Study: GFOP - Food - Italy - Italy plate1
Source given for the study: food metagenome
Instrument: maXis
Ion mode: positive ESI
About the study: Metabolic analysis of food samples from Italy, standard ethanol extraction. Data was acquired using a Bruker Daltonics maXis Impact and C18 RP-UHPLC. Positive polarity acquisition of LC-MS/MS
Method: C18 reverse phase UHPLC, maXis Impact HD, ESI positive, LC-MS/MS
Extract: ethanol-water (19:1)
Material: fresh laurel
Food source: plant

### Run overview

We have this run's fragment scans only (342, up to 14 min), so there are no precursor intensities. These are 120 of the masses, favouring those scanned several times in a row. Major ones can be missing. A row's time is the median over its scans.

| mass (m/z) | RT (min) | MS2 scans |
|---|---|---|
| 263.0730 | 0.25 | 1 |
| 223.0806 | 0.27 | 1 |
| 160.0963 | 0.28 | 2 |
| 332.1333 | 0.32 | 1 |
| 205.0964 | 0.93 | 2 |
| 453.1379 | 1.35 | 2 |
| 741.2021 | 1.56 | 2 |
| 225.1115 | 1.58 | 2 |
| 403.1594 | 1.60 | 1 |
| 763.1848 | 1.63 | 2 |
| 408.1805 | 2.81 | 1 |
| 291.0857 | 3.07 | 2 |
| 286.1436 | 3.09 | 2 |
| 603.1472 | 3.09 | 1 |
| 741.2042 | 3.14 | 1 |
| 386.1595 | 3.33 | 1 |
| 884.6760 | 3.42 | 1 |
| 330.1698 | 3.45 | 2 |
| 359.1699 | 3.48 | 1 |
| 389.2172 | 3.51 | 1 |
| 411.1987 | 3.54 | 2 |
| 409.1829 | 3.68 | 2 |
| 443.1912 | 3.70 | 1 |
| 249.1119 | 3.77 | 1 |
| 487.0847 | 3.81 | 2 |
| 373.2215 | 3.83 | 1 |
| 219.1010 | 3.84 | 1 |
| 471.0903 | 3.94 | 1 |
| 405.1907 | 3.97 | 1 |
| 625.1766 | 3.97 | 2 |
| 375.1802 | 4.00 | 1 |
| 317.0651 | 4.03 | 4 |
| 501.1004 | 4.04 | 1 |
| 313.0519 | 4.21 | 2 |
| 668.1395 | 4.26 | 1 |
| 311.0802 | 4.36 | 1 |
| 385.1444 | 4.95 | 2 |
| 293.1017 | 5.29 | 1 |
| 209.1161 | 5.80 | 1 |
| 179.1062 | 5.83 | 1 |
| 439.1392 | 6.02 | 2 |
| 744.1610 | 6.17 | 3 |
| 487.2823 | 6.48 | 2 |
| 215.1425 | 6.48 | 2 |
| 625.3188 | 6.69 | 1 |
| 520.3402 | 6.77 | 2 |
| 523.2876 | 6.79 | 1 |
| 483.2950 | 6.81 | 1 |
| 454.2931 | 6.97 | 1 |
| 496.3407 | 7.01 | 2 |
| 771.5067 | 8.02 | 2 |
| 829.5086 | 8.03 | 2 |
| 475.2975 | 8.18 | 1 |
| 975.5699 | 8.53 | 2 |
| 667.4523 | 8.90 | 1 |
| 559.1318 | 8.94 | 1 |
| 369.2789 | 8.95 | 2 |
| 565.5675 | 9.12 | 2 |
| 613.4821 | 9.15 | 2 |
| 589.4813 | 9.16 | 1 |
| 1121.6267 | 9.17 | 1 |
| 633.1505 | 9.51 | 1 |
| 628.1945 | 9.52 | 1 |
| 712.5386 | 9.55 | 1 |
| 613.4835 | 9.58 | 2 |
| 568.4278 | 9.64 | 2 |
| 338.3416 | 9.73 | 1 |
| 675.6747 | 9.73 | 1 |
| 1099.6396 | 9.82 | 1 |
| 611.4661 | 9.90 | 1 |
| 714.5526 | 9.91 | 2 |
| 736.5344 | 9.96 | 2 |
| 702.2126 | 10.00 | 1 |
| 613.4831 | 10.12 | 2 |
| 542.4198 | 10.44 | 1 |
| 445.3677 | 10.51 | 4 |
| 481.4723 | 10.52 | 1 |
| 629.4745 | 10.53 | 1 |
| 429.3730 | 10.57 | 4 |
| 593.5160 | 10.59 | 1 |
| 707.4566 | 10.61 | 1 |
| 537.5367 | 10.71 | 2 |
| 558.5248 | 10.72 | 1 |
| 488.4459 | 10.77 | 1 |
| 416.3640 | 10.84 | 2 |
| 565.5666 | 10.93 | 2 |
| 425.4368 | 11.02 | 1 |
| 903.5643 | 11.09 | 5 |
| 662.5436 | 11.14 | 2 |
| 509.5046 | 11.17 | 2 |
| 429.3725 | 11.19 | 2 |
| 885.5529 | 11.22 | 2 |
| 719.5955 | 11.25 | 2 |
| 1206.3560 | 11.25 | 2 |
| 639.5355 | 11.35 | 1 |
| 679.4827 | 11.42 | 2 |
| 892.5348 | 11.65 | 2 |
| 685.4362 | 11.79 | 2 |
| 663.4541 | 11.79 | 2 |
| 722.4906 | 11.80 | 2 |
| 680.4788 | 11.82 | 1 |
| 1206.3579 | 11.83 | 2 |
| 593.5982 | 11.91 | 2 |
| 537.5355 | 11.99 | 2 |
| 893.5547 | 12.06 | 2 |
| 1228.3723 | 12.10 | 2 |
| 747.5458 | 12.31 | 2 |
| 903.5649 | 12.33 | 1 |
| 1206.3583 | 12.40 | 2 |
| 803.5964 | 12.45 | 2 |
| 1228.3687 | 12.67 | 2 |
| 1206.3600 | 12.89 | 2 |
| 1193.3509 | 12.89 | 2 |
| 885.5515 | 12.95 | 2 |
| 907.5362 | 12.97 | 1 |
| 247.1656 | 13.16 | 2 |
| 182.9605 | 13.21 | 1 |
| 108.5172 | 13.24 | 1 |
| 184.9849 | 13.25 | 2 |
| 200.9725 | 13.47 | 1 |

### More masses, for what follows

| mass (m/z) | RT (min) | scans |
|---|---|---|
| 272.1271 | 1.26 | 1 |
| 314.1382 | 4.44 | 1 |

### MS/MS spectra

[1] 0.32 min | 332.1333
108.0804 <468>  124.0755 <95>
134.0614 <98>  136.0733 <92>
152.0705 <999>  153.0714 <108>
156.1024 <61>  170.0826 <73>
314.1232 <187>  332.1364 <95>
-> [M+H]+ of C14H21NO8; a weak lead is Pyridoxine + O-Hex, Cc1ncc(COC2OC(CO)C(O)C(O)C2O)c(CO)c1O or something close to it. Confidence 0.67. Likely class: Pyridines and derivatives.
Ranked candidates for C14H21NO8 [M+H]+: Pyridoxine + O-Hex, Cc1ncc(COC2OC(CO)C(O)C(O)C2O)c(CO)c1O (24%); Cc1ncc(COCC2OC(O)C(O)C(O)C2O)c(CO)c1O (6%); Cc1ncc(COC2(CO)OC(CO)C(O)C2O)c(CO)c1O (4%); none of these (66%)
Annotated peaks: 332.1364 precursor; 314.1232 C14H20NO7+ (loss of H2O); 152.0705 C8H10NO2+; 124.0755 C7H10NO+; 108.0804 C7H10N+

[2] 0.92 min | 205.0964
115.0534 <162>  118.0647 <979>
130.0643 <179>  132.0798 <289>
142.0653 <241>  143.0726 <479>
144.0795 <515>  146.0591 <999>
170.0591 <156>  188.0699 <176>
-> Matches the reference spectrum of Tryptophan. Formula C11H12N2O2, ion [M+H]+, structure c1(CC(N)C(=O)O)c[nH]c2ccccc12.
Annotated peaks: 188.0699 C11H10NO2+ (loss of NH3); 170.0591 C11H8NO+ (loss of H2O + NH3); 146.0591 C9H8NO+ (loss of C2H5NO); 144.0795 C10H10N+ (loss of CH3NO2); 143.0726 C10H9N+•; 142.0653 C10H8N+ (loss of CH5NO2); 132.0798 C9H10N+ (piece *Cc1c[nH]c2ccccc12); 130.0643 C9H8N+ indolylmethyl (quinolinium); 118.0647 C8H8N+ (piece *c1c[nH]c2ccccc12); 115.0534 C9H7+ (loss of C2H6N2O2)

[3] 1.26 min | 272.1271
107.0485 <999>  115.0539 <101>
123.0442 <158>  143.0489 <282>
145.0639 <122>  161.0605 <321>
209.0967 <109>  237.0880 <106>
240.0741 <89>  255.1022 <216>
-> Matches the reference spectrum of Higenamine. Formula C16H17NO3, ion [M+H]+, structure Oc1ccc(CC2NCCc3cc(O)c(O)cc32)cc1.
Annotated peaks: 255.1022 C16H15O3+ (loss of NH3); 145.0639 C10H9O+; 143.0489 C10H7O+; 123.0442 C7H7O2+; 115.0539 C9H7+; 107.0485 C7H7O+ hydroxybenzyl

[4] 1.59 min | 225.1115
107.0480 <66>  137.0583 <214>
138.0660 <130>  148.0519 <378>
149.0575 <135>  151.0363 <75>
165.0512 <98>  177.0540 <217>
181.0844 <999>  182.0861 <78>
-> [M+H]+ of C12H16O4; best candidate, uncertain: 3-(3,4,5-trimethoxyphenyl)propanal, COc1cc(CCC=O)cc(OC)c1OC. Confidence 0.54. Likely class: Phenol ethers.
Ranked candidates for C12H16O4 [M+H]+: 3-(3,4,5-trimethoxyphenyl)propanal, COc1cc(CCC=O)cc(OC)c1OC (54%); none of these (46%)
Annotated peaks: 181.0844 C10H13O3+ (loss of C2H4O); 177.0540 C10H9O3+; 148.0519 C9H8O2+•; 138.0660 C8H10O2+•; 137.0583 C8H9O2+ (loss of C4H8O2); 107.0480 C7H7O+

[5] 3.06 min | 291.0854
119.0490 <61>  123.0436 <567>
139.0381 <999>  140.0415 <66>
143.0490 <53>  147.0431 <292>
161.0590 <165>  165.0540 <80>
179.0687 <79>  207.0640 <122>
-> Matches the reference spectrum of epicatechin. Formula C15H14O6, ion [M+H]+, structure c12c(O)cc(O)cc1OC(c1ccc(O)c(O)c1)C(O)C2. The isomer 3`,4,4`,5,7-Pentahydroxyflavan (Oc1cc(O)c2c(c1)OC(c1ccc(O)c(O)c1)CC2O) fits about as well. Compound class: Phenylpropanoids and polyketides / Flavonoids.
Annotated peaks: 207.0640 C11H11O4+ (loss of C4H4O2); 179.0687 C10H11O3+; 165.0540 C9H9O3+; 161.0590 C10H9O2+; 147.0431 C9H7O2+; 143.0490 C10H7O+; 139.0381 C7H7O3+; 123.0436 C7H7O2+; 119.0490 C8H7O+

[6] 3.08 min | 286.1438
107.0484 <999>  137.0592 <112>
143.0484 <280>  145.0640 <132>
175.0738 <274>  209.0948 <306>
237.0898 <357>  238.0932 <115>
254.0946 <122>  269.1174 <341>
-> Coclaurine, C17H19NO3, [M+H]+, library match (level 2). SMILES c12cc(OC)c(O)cc1C(Cc1ccc(O)cc1)NCC2. (Organoheterocyclic compounds > Isoquinolines and derivatives).
Annotated peaks: 269.1174 C17H17O3+ (loss of NH3); 237.0898 C16H13O2+; 209.0948 C15H13O+ (loss of C2H7NO2); 175.0738 C11H11O2+; 145.0640 C10H9O+; 143.0484 C10H7O+; 137.0592 C8H9O2+; 107.0484 C7H7O+ hydroxybenzyl

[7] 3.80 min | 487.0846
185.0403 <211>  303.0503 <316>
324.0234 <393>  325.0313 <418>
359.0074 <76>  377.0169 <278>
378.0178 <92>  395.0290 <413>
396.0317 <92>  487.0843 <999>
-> [M+Na]+ of C21H20O12: Hyperoside, O=c1c(OC2OC(CO)C(O)C(O)C2O)c(-c2ccc(O)c(O)c2)oc2cc(O)cc(O)c12, or an isomer much like it. Confidence 0.95. Likely class: Flavonoids.
Ranked candidates for C21H20O12 [M+Na]+: Hyperoside, O=c1c(OC2OC(CO)C(O)C(O)C2O)c(-c2ccc(O)c(O)c2)oc2cc(O)cc(O)c12 (41%); Spiraeoside, O=c1c(O)c(-c2ccc(OC3OC(CO)C(O)C(O)C3O)c(O)c2)oc2cc(O)cc(O)c12 (4%); none of these (55%)
Annotated peaks: 487.0843 precursor; 325.0313 C15H10NaO7+; 324.0234 C15H9NaO7+•; 303.0503 C15H11O7+; 185.0403 C6H10NaO5+

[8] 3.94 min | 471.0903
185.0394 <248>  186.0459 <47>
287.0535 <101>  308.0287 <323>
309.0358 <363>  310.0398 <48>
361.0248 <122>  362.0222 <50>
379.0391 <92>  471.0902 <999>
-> [M+Na]+ of C21H20O11; probably Kaempferol-3-O-glucoside, O=c1c(OC2OC(CO)C(O)C(O)C2O)c(-c2ccc(O)cc2)oc2cc(O)cc(O)c12 or a near isomer. Confidence 0.79. Likely class: Flavonoids.
Annotated peaks: 471.0902 precursor; 379.0391 C18H12NaO8+ (loss of C3H8O3); 362.0222 C14H11NaO10+•; 309.0358 C15H10NaO6+; 308.0287 C15H9NaO6+•; 287.0535 C15H11O6+

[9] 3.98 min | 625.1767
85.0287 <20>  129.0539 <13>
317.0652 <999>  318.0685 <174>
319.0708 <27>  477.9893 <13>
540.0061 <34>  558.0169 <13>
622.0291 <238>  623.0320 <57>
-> Neutral formula C28H32O16 ([M+H]+); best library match isorhamnetin-3-O-rutinoside, SMILES c12cc(O)cc(O)c1c(=O)c(OC1OC(COC3OC(C)C(O)C(O)C3O)C(O)C(O)C1O)c(-c1ccc(O)c(OC)c1)o2. The spectrum does not separate it from Isorhamnetin 3-O-neohesperidoside (COc1cc(-c2oc3cc(O)cc(O)c3c(=O)c2OC2OC(CO)C(O)C(O)C2OC2OC(C)C(O)C(O)C2O)ccc1O). Belongs to Phenylpropanoids and polyketides / Flavonoids.
Annotated peaks: 317.0652 C16H13O7+; 129.0539 C6H9O3+; 85.0287 C4H5O2+

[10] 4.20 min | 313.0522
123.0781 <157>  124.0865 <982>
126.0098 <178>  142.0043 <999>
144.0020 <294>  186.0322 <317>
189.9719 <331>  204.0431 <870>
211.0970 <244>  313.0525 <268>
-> [M+H]+ of C12H13ClN4O2S; best candidate, uncertain: Cc1cc(C)nc(NS(=O)(=O)c2ccc(N)c(Cl)c2)n1. Confidence 0.65. Likely class: Benzene and substituted derivatives.
Ranked candidates for C12H13ClN4O2S [M+H]+: Cc1cc(C)nc(NS(=O)(=O)c2ccc(N)c(Cl)c2)n1 (65%); Cc1cc(C)nc(NS(=O)(=O)c2ccc(N)cc2Cl)n1 (5%); none of these (30%)
Annotated peaks: 313.0525 precursor; 211.0970 C12H11N4+; 204.0431 C11H9ClN2+•; 189.9719 C6H5ClNO2S+; 142.0043 C6H5ClNO+; 126.0098 C6H5ClN+; 124.0865 C6H10N3+; 123.0781 C6H9N3+•

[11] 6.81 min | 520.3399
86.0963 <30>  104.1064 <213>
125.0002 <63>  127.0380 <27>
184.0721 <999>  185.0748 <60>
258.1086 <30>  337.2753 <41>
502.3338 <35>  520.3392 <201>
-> Fragments are those of a lysophosphatidylcholine. Mass fits LPC 18:2, C26H50NO7P, as [M+H]+.
Annotated peaks: 520.3392 precursor; 184.0721 C5H15NO4P+; 125.0002 C2H6O4P+; 104.1064 C5H14NO+

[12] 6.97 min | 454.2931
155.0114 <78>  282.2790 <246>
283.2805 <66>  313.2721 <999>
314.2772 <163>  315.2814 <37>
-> LPE 16:0, C21H44NO7P, [M+H]+; lysophosphatidylethanolamine by its class-specific fragments.
Annotated peaks: 313.2721 C19H37O3+; 282.2790 C18H36NO+

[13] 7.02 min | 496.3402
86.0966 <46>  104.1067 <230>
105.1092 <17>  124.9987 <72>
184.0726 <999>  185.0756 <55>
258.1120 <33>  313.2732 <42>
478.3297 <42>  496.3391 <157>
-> [M+H]+ of LPC 16:0, C24H50NO7P (rule-based lipid annotation).
Annotated peaks: 496.3391 precursor; 478.3297 C24H49NO6P+ (loss of H2O); 313.2732 C19H37O3+; 184.0726 C5H15NO4P+; 124.9987 C2H6O4P+; 104.1067 C5H14NO+; 86.0966 C5H12N+

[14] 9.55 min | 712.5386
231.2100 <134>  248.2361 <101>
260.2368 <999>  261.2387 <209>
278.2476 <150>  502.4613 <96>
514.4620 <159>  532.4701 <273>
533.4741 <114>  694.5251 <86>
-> Tentatively the lipid HexCer 34:3;O3 (C40H73NO9, [M+H]+). Confidence 0.60.
Annotated peaks: 694.5251 C40H72NO8+ (loss of H2O); 532.4701 C34H62NO3+; 514.4620 C34H60NO2+; 502.4613 C33H60NO2+; 278.2476 C18H32NO+; 260.2368 C18H30N+; 248.2361 C17H30N+; 231.2100 C17H27+

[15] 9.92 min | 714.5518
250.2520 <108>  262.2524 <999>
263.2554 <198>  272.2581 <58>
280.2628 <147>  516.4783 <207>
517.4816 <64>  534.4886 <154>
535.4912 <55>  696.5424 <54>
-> Tentatively the lipid HexCer 34:2;O3 (C40H75NO9, [M+H]+). Confidence 0.53.
Annotated peaks: 696.5424 C40H74NO8+ (loss of H2O); 534.4886 C34H64NO3+; 516.4783 C34H62NO2+; 280.2628 C18H34NO+; 272.2581 C16H34NO2+; 262.2524 C18H32N+; 250.2520 C17H32N+

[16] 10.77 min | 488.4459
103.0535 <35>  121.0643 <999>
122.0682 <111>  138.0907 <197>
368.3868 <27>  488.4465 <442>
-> [M+H]+ of C32H57NO2; a weak lead is N-Tetracosanoyltyramine, CCCCCCCCCCCCCCCCCCCCCCCC(=O)NCCc1ccc(O)cc1 or something close to it. Confidence 0.68. Likely class: Phenols.
Annotated peaks: 488.4465 precursor; 138.0907 C8H12NO+; 121.0643 C8H9O+

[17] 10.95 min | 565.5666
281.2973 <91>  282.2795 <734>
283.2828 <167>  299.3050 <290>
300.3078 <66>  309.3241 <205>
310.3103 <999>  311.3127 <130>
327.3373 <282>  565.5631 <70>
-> [M+H]+ of C36H72N2O2; a weak lead is N-[2-(hexadecanoylamino)ethyl]octadecanamide, CCCCCCCCCCCCCCCCCC(=O)NCCNC(=O)CCCCCCCCCCCCCCC or something close to it. Confidence 0.52.
Ranked candidates for C36H72N2O2 [M+H]+: N-[2-(hexadecanoylamino)ethyl]octadecanamide, CCCCCCCCCCCCCCCCCC(=O)NCCNC(=O)CCCCCCCCCCCCCCC (43%); none of these (57%)
Annotated peaks: 565.5631 precursor; 327.3373 C20H43N2O+; 310.3103 C20H40NO+; 309.3241 C20H41N2+; 299.3050 C18H39N2O+; 282.2795 C18H36NO+

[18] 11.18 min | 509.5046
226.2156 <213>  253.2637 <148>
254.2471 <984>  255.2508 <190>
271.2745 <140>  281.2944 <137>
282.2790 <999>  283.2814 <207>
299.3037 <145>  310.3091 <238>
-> [M+H]+ of C32H64N2O2; a weak lead is N-[2-(tetradecanoylamino)ethyl]hexadecanamide, CCCCCCCCCCCCCCCC(=O)NCCNC(=O)CCCCCCCCCCCCC or something close to it. Confidence 0.50. Likely class: Fatty Acyls.
Annotated peaks: 310.3091 C20H40NO+; 299.3037 C18H39N2O+; 282.2790 C18H36NO+; 281.2944 C18H37N2+; 271.2745 C16H35N2O+; 254.2471 C16H32NO+; 253.2637 C16H33N2+; 226.2156 C14H28NO+

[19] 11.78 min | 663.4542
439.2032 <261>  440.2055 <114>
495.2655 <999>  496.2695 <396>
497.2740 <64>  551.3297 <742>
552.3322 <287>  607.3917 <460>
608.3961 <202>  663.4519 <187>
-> [M+H]+ of Tris(2,4-di-tert-butylphenyl)phosphate (C42H63O4P); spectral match. CC(C)(C)c1cc(C(C)(C)C)ccc1OP(=O)(Oc1ccc(C(C)(C)C)cc1C(C)(C)C)Oc1ccc(C(C)(C)C)cc1C(C)(C)C.
Annotated peaks: 663.4519 precursor; 607.3917 C38H56O4P+ (loss of C4H8); 551.3297 C34H48O4P+; 495.2655 C30H40O4P+; 439.2032 C26H32O4P+

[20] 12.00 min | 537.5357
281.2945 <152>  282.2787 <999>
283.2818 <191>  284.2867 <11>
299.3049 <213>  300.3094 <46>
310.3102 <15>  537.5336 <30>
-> [M+H]+ of C34H68N2O2; a weak lead is N-[2-(hexadecanoylamino)ethyl]hexadecanamide, CCCCCCCCCCCCCCCC(=O)NCCNC(=O)CCCCCCCCCCCCCCC or something close to it. Confidence 0.68.
Annotated peaks: 537.5336 precursor; 299.3049 C18H39N2O+; 282.2787 C18H36NO+; 281.2945 C18H37N2+

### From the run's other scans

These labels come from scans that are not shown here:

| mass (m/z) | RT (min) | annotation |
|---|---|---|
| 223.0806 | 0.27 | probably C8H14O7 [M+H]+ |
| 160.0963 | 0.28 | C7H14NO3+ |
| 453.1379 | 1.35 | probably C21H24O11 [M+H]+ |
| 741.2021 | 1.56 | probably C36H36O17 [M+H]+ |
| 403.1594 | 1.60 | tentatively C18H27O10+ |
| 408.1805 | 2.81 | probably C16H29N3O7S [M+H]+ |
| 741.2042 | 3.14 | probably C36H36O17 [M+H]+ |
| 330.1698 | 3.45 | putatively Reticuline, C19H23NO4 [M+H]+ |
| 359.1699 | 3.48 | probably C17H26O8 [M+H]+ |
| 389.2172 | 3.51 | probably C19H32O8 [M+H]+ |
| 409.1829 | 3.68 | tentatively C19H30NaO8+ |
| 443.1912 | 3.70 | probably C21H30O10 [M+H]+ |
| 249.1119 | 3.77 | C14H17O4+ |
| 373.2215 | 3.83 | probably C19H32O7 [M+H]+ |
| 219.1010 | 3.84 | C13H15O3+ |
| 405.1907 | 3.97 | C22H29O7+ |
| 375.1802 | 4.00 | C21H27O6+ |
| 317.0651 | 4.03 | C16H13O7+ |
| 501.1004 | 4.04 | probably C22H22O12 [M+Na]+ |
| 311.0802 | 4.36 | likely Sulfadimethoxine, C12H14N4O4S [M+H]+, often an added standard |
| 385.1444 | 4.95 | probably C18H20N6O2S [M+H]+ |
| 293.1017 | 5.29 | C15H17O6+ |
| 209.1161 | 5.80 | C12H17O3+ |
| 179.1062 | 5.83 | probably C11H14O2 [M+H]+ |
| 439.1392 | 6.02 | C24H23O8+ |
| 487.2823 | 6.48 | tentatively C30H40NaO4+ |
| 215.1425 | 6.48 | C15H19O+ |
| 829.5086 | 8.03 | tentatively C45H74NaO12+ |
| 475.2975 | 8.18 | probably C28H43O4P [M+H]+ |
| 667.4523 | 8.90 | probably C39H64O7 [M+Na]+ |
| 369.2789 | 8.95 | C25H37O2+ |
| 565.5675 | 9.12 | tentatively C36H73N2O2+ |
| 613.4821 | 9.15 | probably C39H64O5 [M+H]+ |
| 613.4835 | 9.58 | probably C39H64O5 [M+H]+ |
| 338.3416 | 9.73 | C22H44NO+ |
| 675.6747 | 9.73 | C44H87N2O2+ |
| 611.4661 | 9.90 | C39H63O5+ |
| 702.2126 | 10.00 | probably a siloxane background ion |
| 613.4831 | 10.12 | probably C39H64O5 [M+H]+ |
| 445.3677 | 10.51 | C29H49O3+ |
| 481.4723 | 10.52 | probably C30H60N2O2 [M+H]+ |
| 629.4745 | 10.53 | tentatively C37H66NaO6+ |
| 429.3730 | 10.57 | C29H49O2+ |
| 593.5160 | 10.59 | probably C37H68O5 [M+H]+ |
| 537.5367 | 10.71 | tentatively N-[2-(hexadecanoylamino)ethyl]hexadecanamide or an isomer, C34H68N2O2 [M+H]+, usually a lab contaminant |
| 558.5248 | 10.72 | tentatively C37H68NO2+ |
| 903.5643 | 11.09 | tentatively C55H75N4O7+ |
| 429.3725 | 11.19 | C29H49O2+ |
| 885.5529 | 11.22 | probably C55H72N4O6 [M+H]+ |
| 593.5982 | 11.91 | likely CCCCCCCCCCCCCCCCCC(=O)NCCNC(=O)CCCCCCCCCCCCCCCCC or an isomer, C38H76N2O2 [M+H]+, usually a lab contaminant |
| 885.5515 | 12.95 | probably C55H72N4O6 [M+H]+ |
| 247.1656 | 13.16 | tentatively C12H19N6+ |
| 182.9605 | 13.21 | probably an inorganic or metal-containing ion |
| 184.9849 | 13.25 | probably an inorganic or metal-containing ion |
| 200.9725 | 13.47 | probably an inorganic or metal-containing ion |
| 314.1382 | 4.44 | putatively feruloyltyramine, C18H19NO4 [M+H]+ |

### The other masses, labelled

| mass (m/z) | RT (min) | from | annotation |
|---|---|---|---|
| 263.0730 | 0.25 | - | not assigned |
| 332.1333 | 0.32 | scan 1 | tentatively Pyridoxine + O-Hex or an isomer, C14H21NO8 [M+H]+ |
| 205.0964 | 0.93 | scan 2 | putatively Tryptophan, C11H12N2O2 [M+H]+ |
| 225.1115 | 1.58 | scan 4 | tentatively 3-(3,4,5-trimethoxyphenyl)propanal, C12H16O4 [M+H]+ |
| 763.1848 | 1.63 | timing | probably [M+Na]+ of the molecule that gives 741.2021 (C36H36O17) |
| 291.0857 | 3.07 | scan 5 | putatively epicatechin or an isomer, C15H14O6 [M+H]+ |
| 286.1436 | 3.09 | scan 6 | putatively Coclaurine, C17H19NO3 [M+H]+ |
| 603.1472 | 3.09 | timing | probably [2M+Na]+ of the molecule that gives 291.0857 (putatively epicatechin or an isomer) |
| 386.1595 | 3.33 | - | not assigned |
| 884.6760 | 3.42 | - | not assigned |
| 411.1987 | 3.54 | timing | probably [M+Na]+ of the molecule that gives 389.2172 (C19H32O8) |
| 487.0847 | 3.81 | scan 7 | Hyperoside or an isomer, C21H20O12 [M+Na]+ |
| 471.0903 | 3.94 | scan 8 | likely Kaempferol-3-O-glucoside or an isomer, C21H20O11 [M+Na]+ |
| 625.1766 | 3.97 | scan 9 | putatively isorhamnetin-3-O-rutinoside or an isomer, C28H32O16 [M+H]+ |
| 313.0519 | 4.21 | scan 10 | tentatively Cc1cc(C)nc(NS(=O)(=O)c2ccc(N)c(Cl)c2)n1, C12H13ClN4O2S [M+H]+, often an added standard |
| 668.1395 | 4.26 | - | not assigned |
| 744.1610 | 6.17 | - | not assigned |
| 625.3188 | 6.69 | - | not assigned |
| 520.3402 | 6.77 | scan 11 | LPC 18:2, C26H50NO7P [M+H]+ |
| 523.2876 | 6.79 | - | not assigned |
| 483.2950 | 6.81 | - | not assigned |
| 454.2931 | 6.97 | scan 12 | LPE 16:0, C21H44NO7P [M+H]+ |
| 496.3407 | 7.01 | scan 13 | LPC 16:0, C24H50NO7P [M+H]+ |
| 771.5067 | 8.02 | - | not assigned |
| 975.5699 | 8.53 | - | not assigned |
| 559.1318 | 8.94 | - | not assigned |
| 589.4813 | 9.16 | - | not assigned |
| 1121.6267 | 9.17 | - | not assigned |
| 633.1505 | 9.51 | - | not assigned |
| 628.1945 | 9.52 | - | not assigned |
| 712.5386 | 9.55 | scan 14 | tentatively HexCer 34:3;O3, C40H73NO9 [M+H]+ |
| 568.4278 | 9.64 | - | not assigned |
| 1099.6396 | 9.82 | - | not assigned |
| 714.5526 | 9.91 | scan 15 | tentatively HexCer 34:2;O3, C40H75NO9 [M+H]+ |
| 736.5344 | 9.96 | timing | probably [M+Na]+ of the molecule that gives 714.5526 (tentatively HexCer 34:2;O3) |
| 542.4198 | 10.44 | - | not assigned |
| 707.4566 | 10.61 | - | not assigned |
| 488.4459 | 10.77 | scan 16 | tentatively N-Tetracosanoyltyramine or an isomer, C32H57NO2 [M+H]+ |
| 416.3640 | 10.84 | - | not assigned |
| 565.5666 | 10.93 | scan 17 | tentatively N-[2-(hexadecanoylamino)ethyl]octadecanamide or an isomer, C36H72N2O2 [M+H]+, usually a lab contaminant |
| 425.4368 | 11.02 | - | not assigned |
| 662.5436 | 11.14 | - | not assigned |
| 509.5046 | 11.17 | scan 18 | tentatively N-[2-(tetradecanoylamino)ethyl]hexadecanamide or an isomer, C32H64N2O2 [M+H]+, usually a lab contaminant |
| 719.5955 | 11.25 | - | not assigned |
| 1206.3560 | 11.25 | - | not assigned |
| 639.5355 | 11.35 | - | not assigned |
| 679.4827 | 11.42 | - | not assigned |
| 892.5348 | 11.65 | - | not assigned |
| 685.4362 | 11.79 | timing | probably [M+Na]+ of the molecule that gives 663.4541 (putatively Tris(2,4-di-tert-butylphenyl)phosphate), usually a lab contaminant |
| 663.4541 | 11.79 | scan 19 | putatively Tris(2,4-di-tert-butylphenyl)phosphate, C42H63O4P [M+H]+, usually a lab contaminant |
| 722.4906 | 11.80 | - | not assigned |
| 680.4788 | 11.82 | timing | probably [M+NH4]+ of the molecule that gives 663.4541 (putatively Tris(2,4-di-tert-butylphenyl)phosphate), usually a lab contaminant |
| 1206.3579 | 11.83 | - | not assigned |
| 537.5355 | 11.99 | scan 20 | tentatively N-[2-(hexadecanoylamino)ethyl]hexadecanamide or an isomer, C34H68N2O2 [M+H]+, usually a lab contaminant |
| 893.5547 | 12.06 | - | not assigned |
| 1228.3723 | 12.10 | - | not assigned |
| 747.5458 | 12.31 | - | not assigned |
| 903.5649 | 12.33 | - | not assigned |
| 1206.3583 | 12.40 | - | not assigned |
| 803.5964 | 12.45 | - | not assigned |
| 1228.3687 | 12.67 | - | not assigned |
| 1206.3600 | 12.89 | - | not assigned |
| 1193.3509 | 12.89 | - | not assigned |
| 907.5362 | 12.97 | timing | probably [M+Na]+ of the molecule that gives 885.5515 (C55H72N4O6) |
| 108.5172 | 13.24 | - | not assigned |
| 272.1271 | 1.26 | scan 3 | putatively Higenamine, C16H17NO3 [M+H]+ |

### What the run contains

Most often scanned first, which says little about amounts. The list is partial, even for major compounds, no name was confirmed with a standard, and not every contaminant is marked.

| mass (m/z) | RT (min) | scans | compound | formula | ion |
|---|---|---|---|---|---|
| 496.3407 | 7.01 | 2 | LPC 16:0 | C24H50NO7P | [M+H]+ |
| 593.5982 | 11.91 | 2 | likely CCCCCCCCCCCCCCCCCC(=O)NCCNC(=O)CCCCCCCCCCCCCCCCC or an isomer, usually a lab contaminant | C38H76N2O2 | [M+H]+ |
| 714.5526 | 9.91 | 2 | tentatively HexCer 34:2;O3 | C40H75NO9 | [M+H]+ |
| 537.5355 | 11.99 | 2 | tentatively N-[2-(hexadecanoylamino)ethyl]hexadecanamide or an isomer, usually a lab contaminant | C34H68N2O2 | [M+H]+ |
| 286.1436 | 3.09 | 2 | putatively Coclaurine | C17H19NO3 | [M+H]+ |
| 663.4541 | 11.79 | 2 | putatively Tris(2,4-di-tert-butylphenyl)phosphate, usually a lab contaminant | C42H63O4P | [M+H]+ |
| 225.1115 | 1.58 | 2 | tentatively 3-(3,4,5-trimethoxyphenyl)propanal | C12H16O4 | [M+H]+ |
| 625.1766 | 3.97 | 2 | putatively isorhamnetin-3-O-rutinoside or an isomer | C28H32O16 | [M+H]+ |
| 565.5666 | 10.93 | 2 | tentatively N-[2-(hexadecanoylamino)ethyl]octadecanamide or an isomer, usually a lab contaminant | C36H72N2O2 | [M+H]+ |
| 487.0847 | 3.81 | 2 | Hyperoside or an isomer | C21H20O12 | [M+Na]+ |
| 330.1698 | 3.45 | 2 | putatively Reticuline | C19H23NO4 | [M+H]+ |
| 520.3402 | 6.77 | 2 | LPC 18:2 | C26H50NO7P | [M+H]+ |
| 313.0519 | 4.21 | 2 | tentatively Cc1cc(C)nc(NS(=O)(=O)c2ccc(N)c(Cl)c2)n1, often an added standard | C12H13ClN4O2S | [M+H]+ |
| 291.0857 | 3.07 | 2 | putatively epicatechin or an isomer | C15H14O6 | [M+H]+ |
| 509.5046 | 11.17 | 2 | tentatively N-[2-(tetradecanoylamino)ethyl]hexadecanamide or an isomer, usually a lab contaminant | C32H64N2O2 | [M+H]+ |
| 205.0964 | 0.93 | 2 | putatively Tryptophan | C11H12N2O2 | [M+H]+ |
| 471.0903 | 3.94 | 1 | likely Kaempferol-3-O-glucoside or an isomer | C21H20O11 | [M+Na]+ |
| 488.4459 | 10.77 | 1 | tentatively N-Tetracosanoyltyramine or an isomer | C32H57NO2 | [M+H]+ |
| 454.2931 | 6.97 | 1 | LPE 16:0 | C21H44NO7P | [M+H]+ |
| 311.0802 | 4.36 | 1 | likely Sulfadimethoxine, often an added standard | C12H14N4O4S | [M+H]+ |
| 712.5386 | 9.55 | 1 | tentatively HexCer 34:3;O3 | C40H73NO9 | [M+H]+ |
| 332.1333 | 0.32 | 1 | tentatively Pyridoxine + O-Hex or an isomer | C14H21NO8 | [M+H]+ |
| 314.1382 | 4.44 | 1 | putatively feruloyltyramine | C18H19NO4 | [M+H]+ |
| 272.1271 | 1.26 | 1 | putatively Higenamine | C16H17NO3 | [M+H]+ |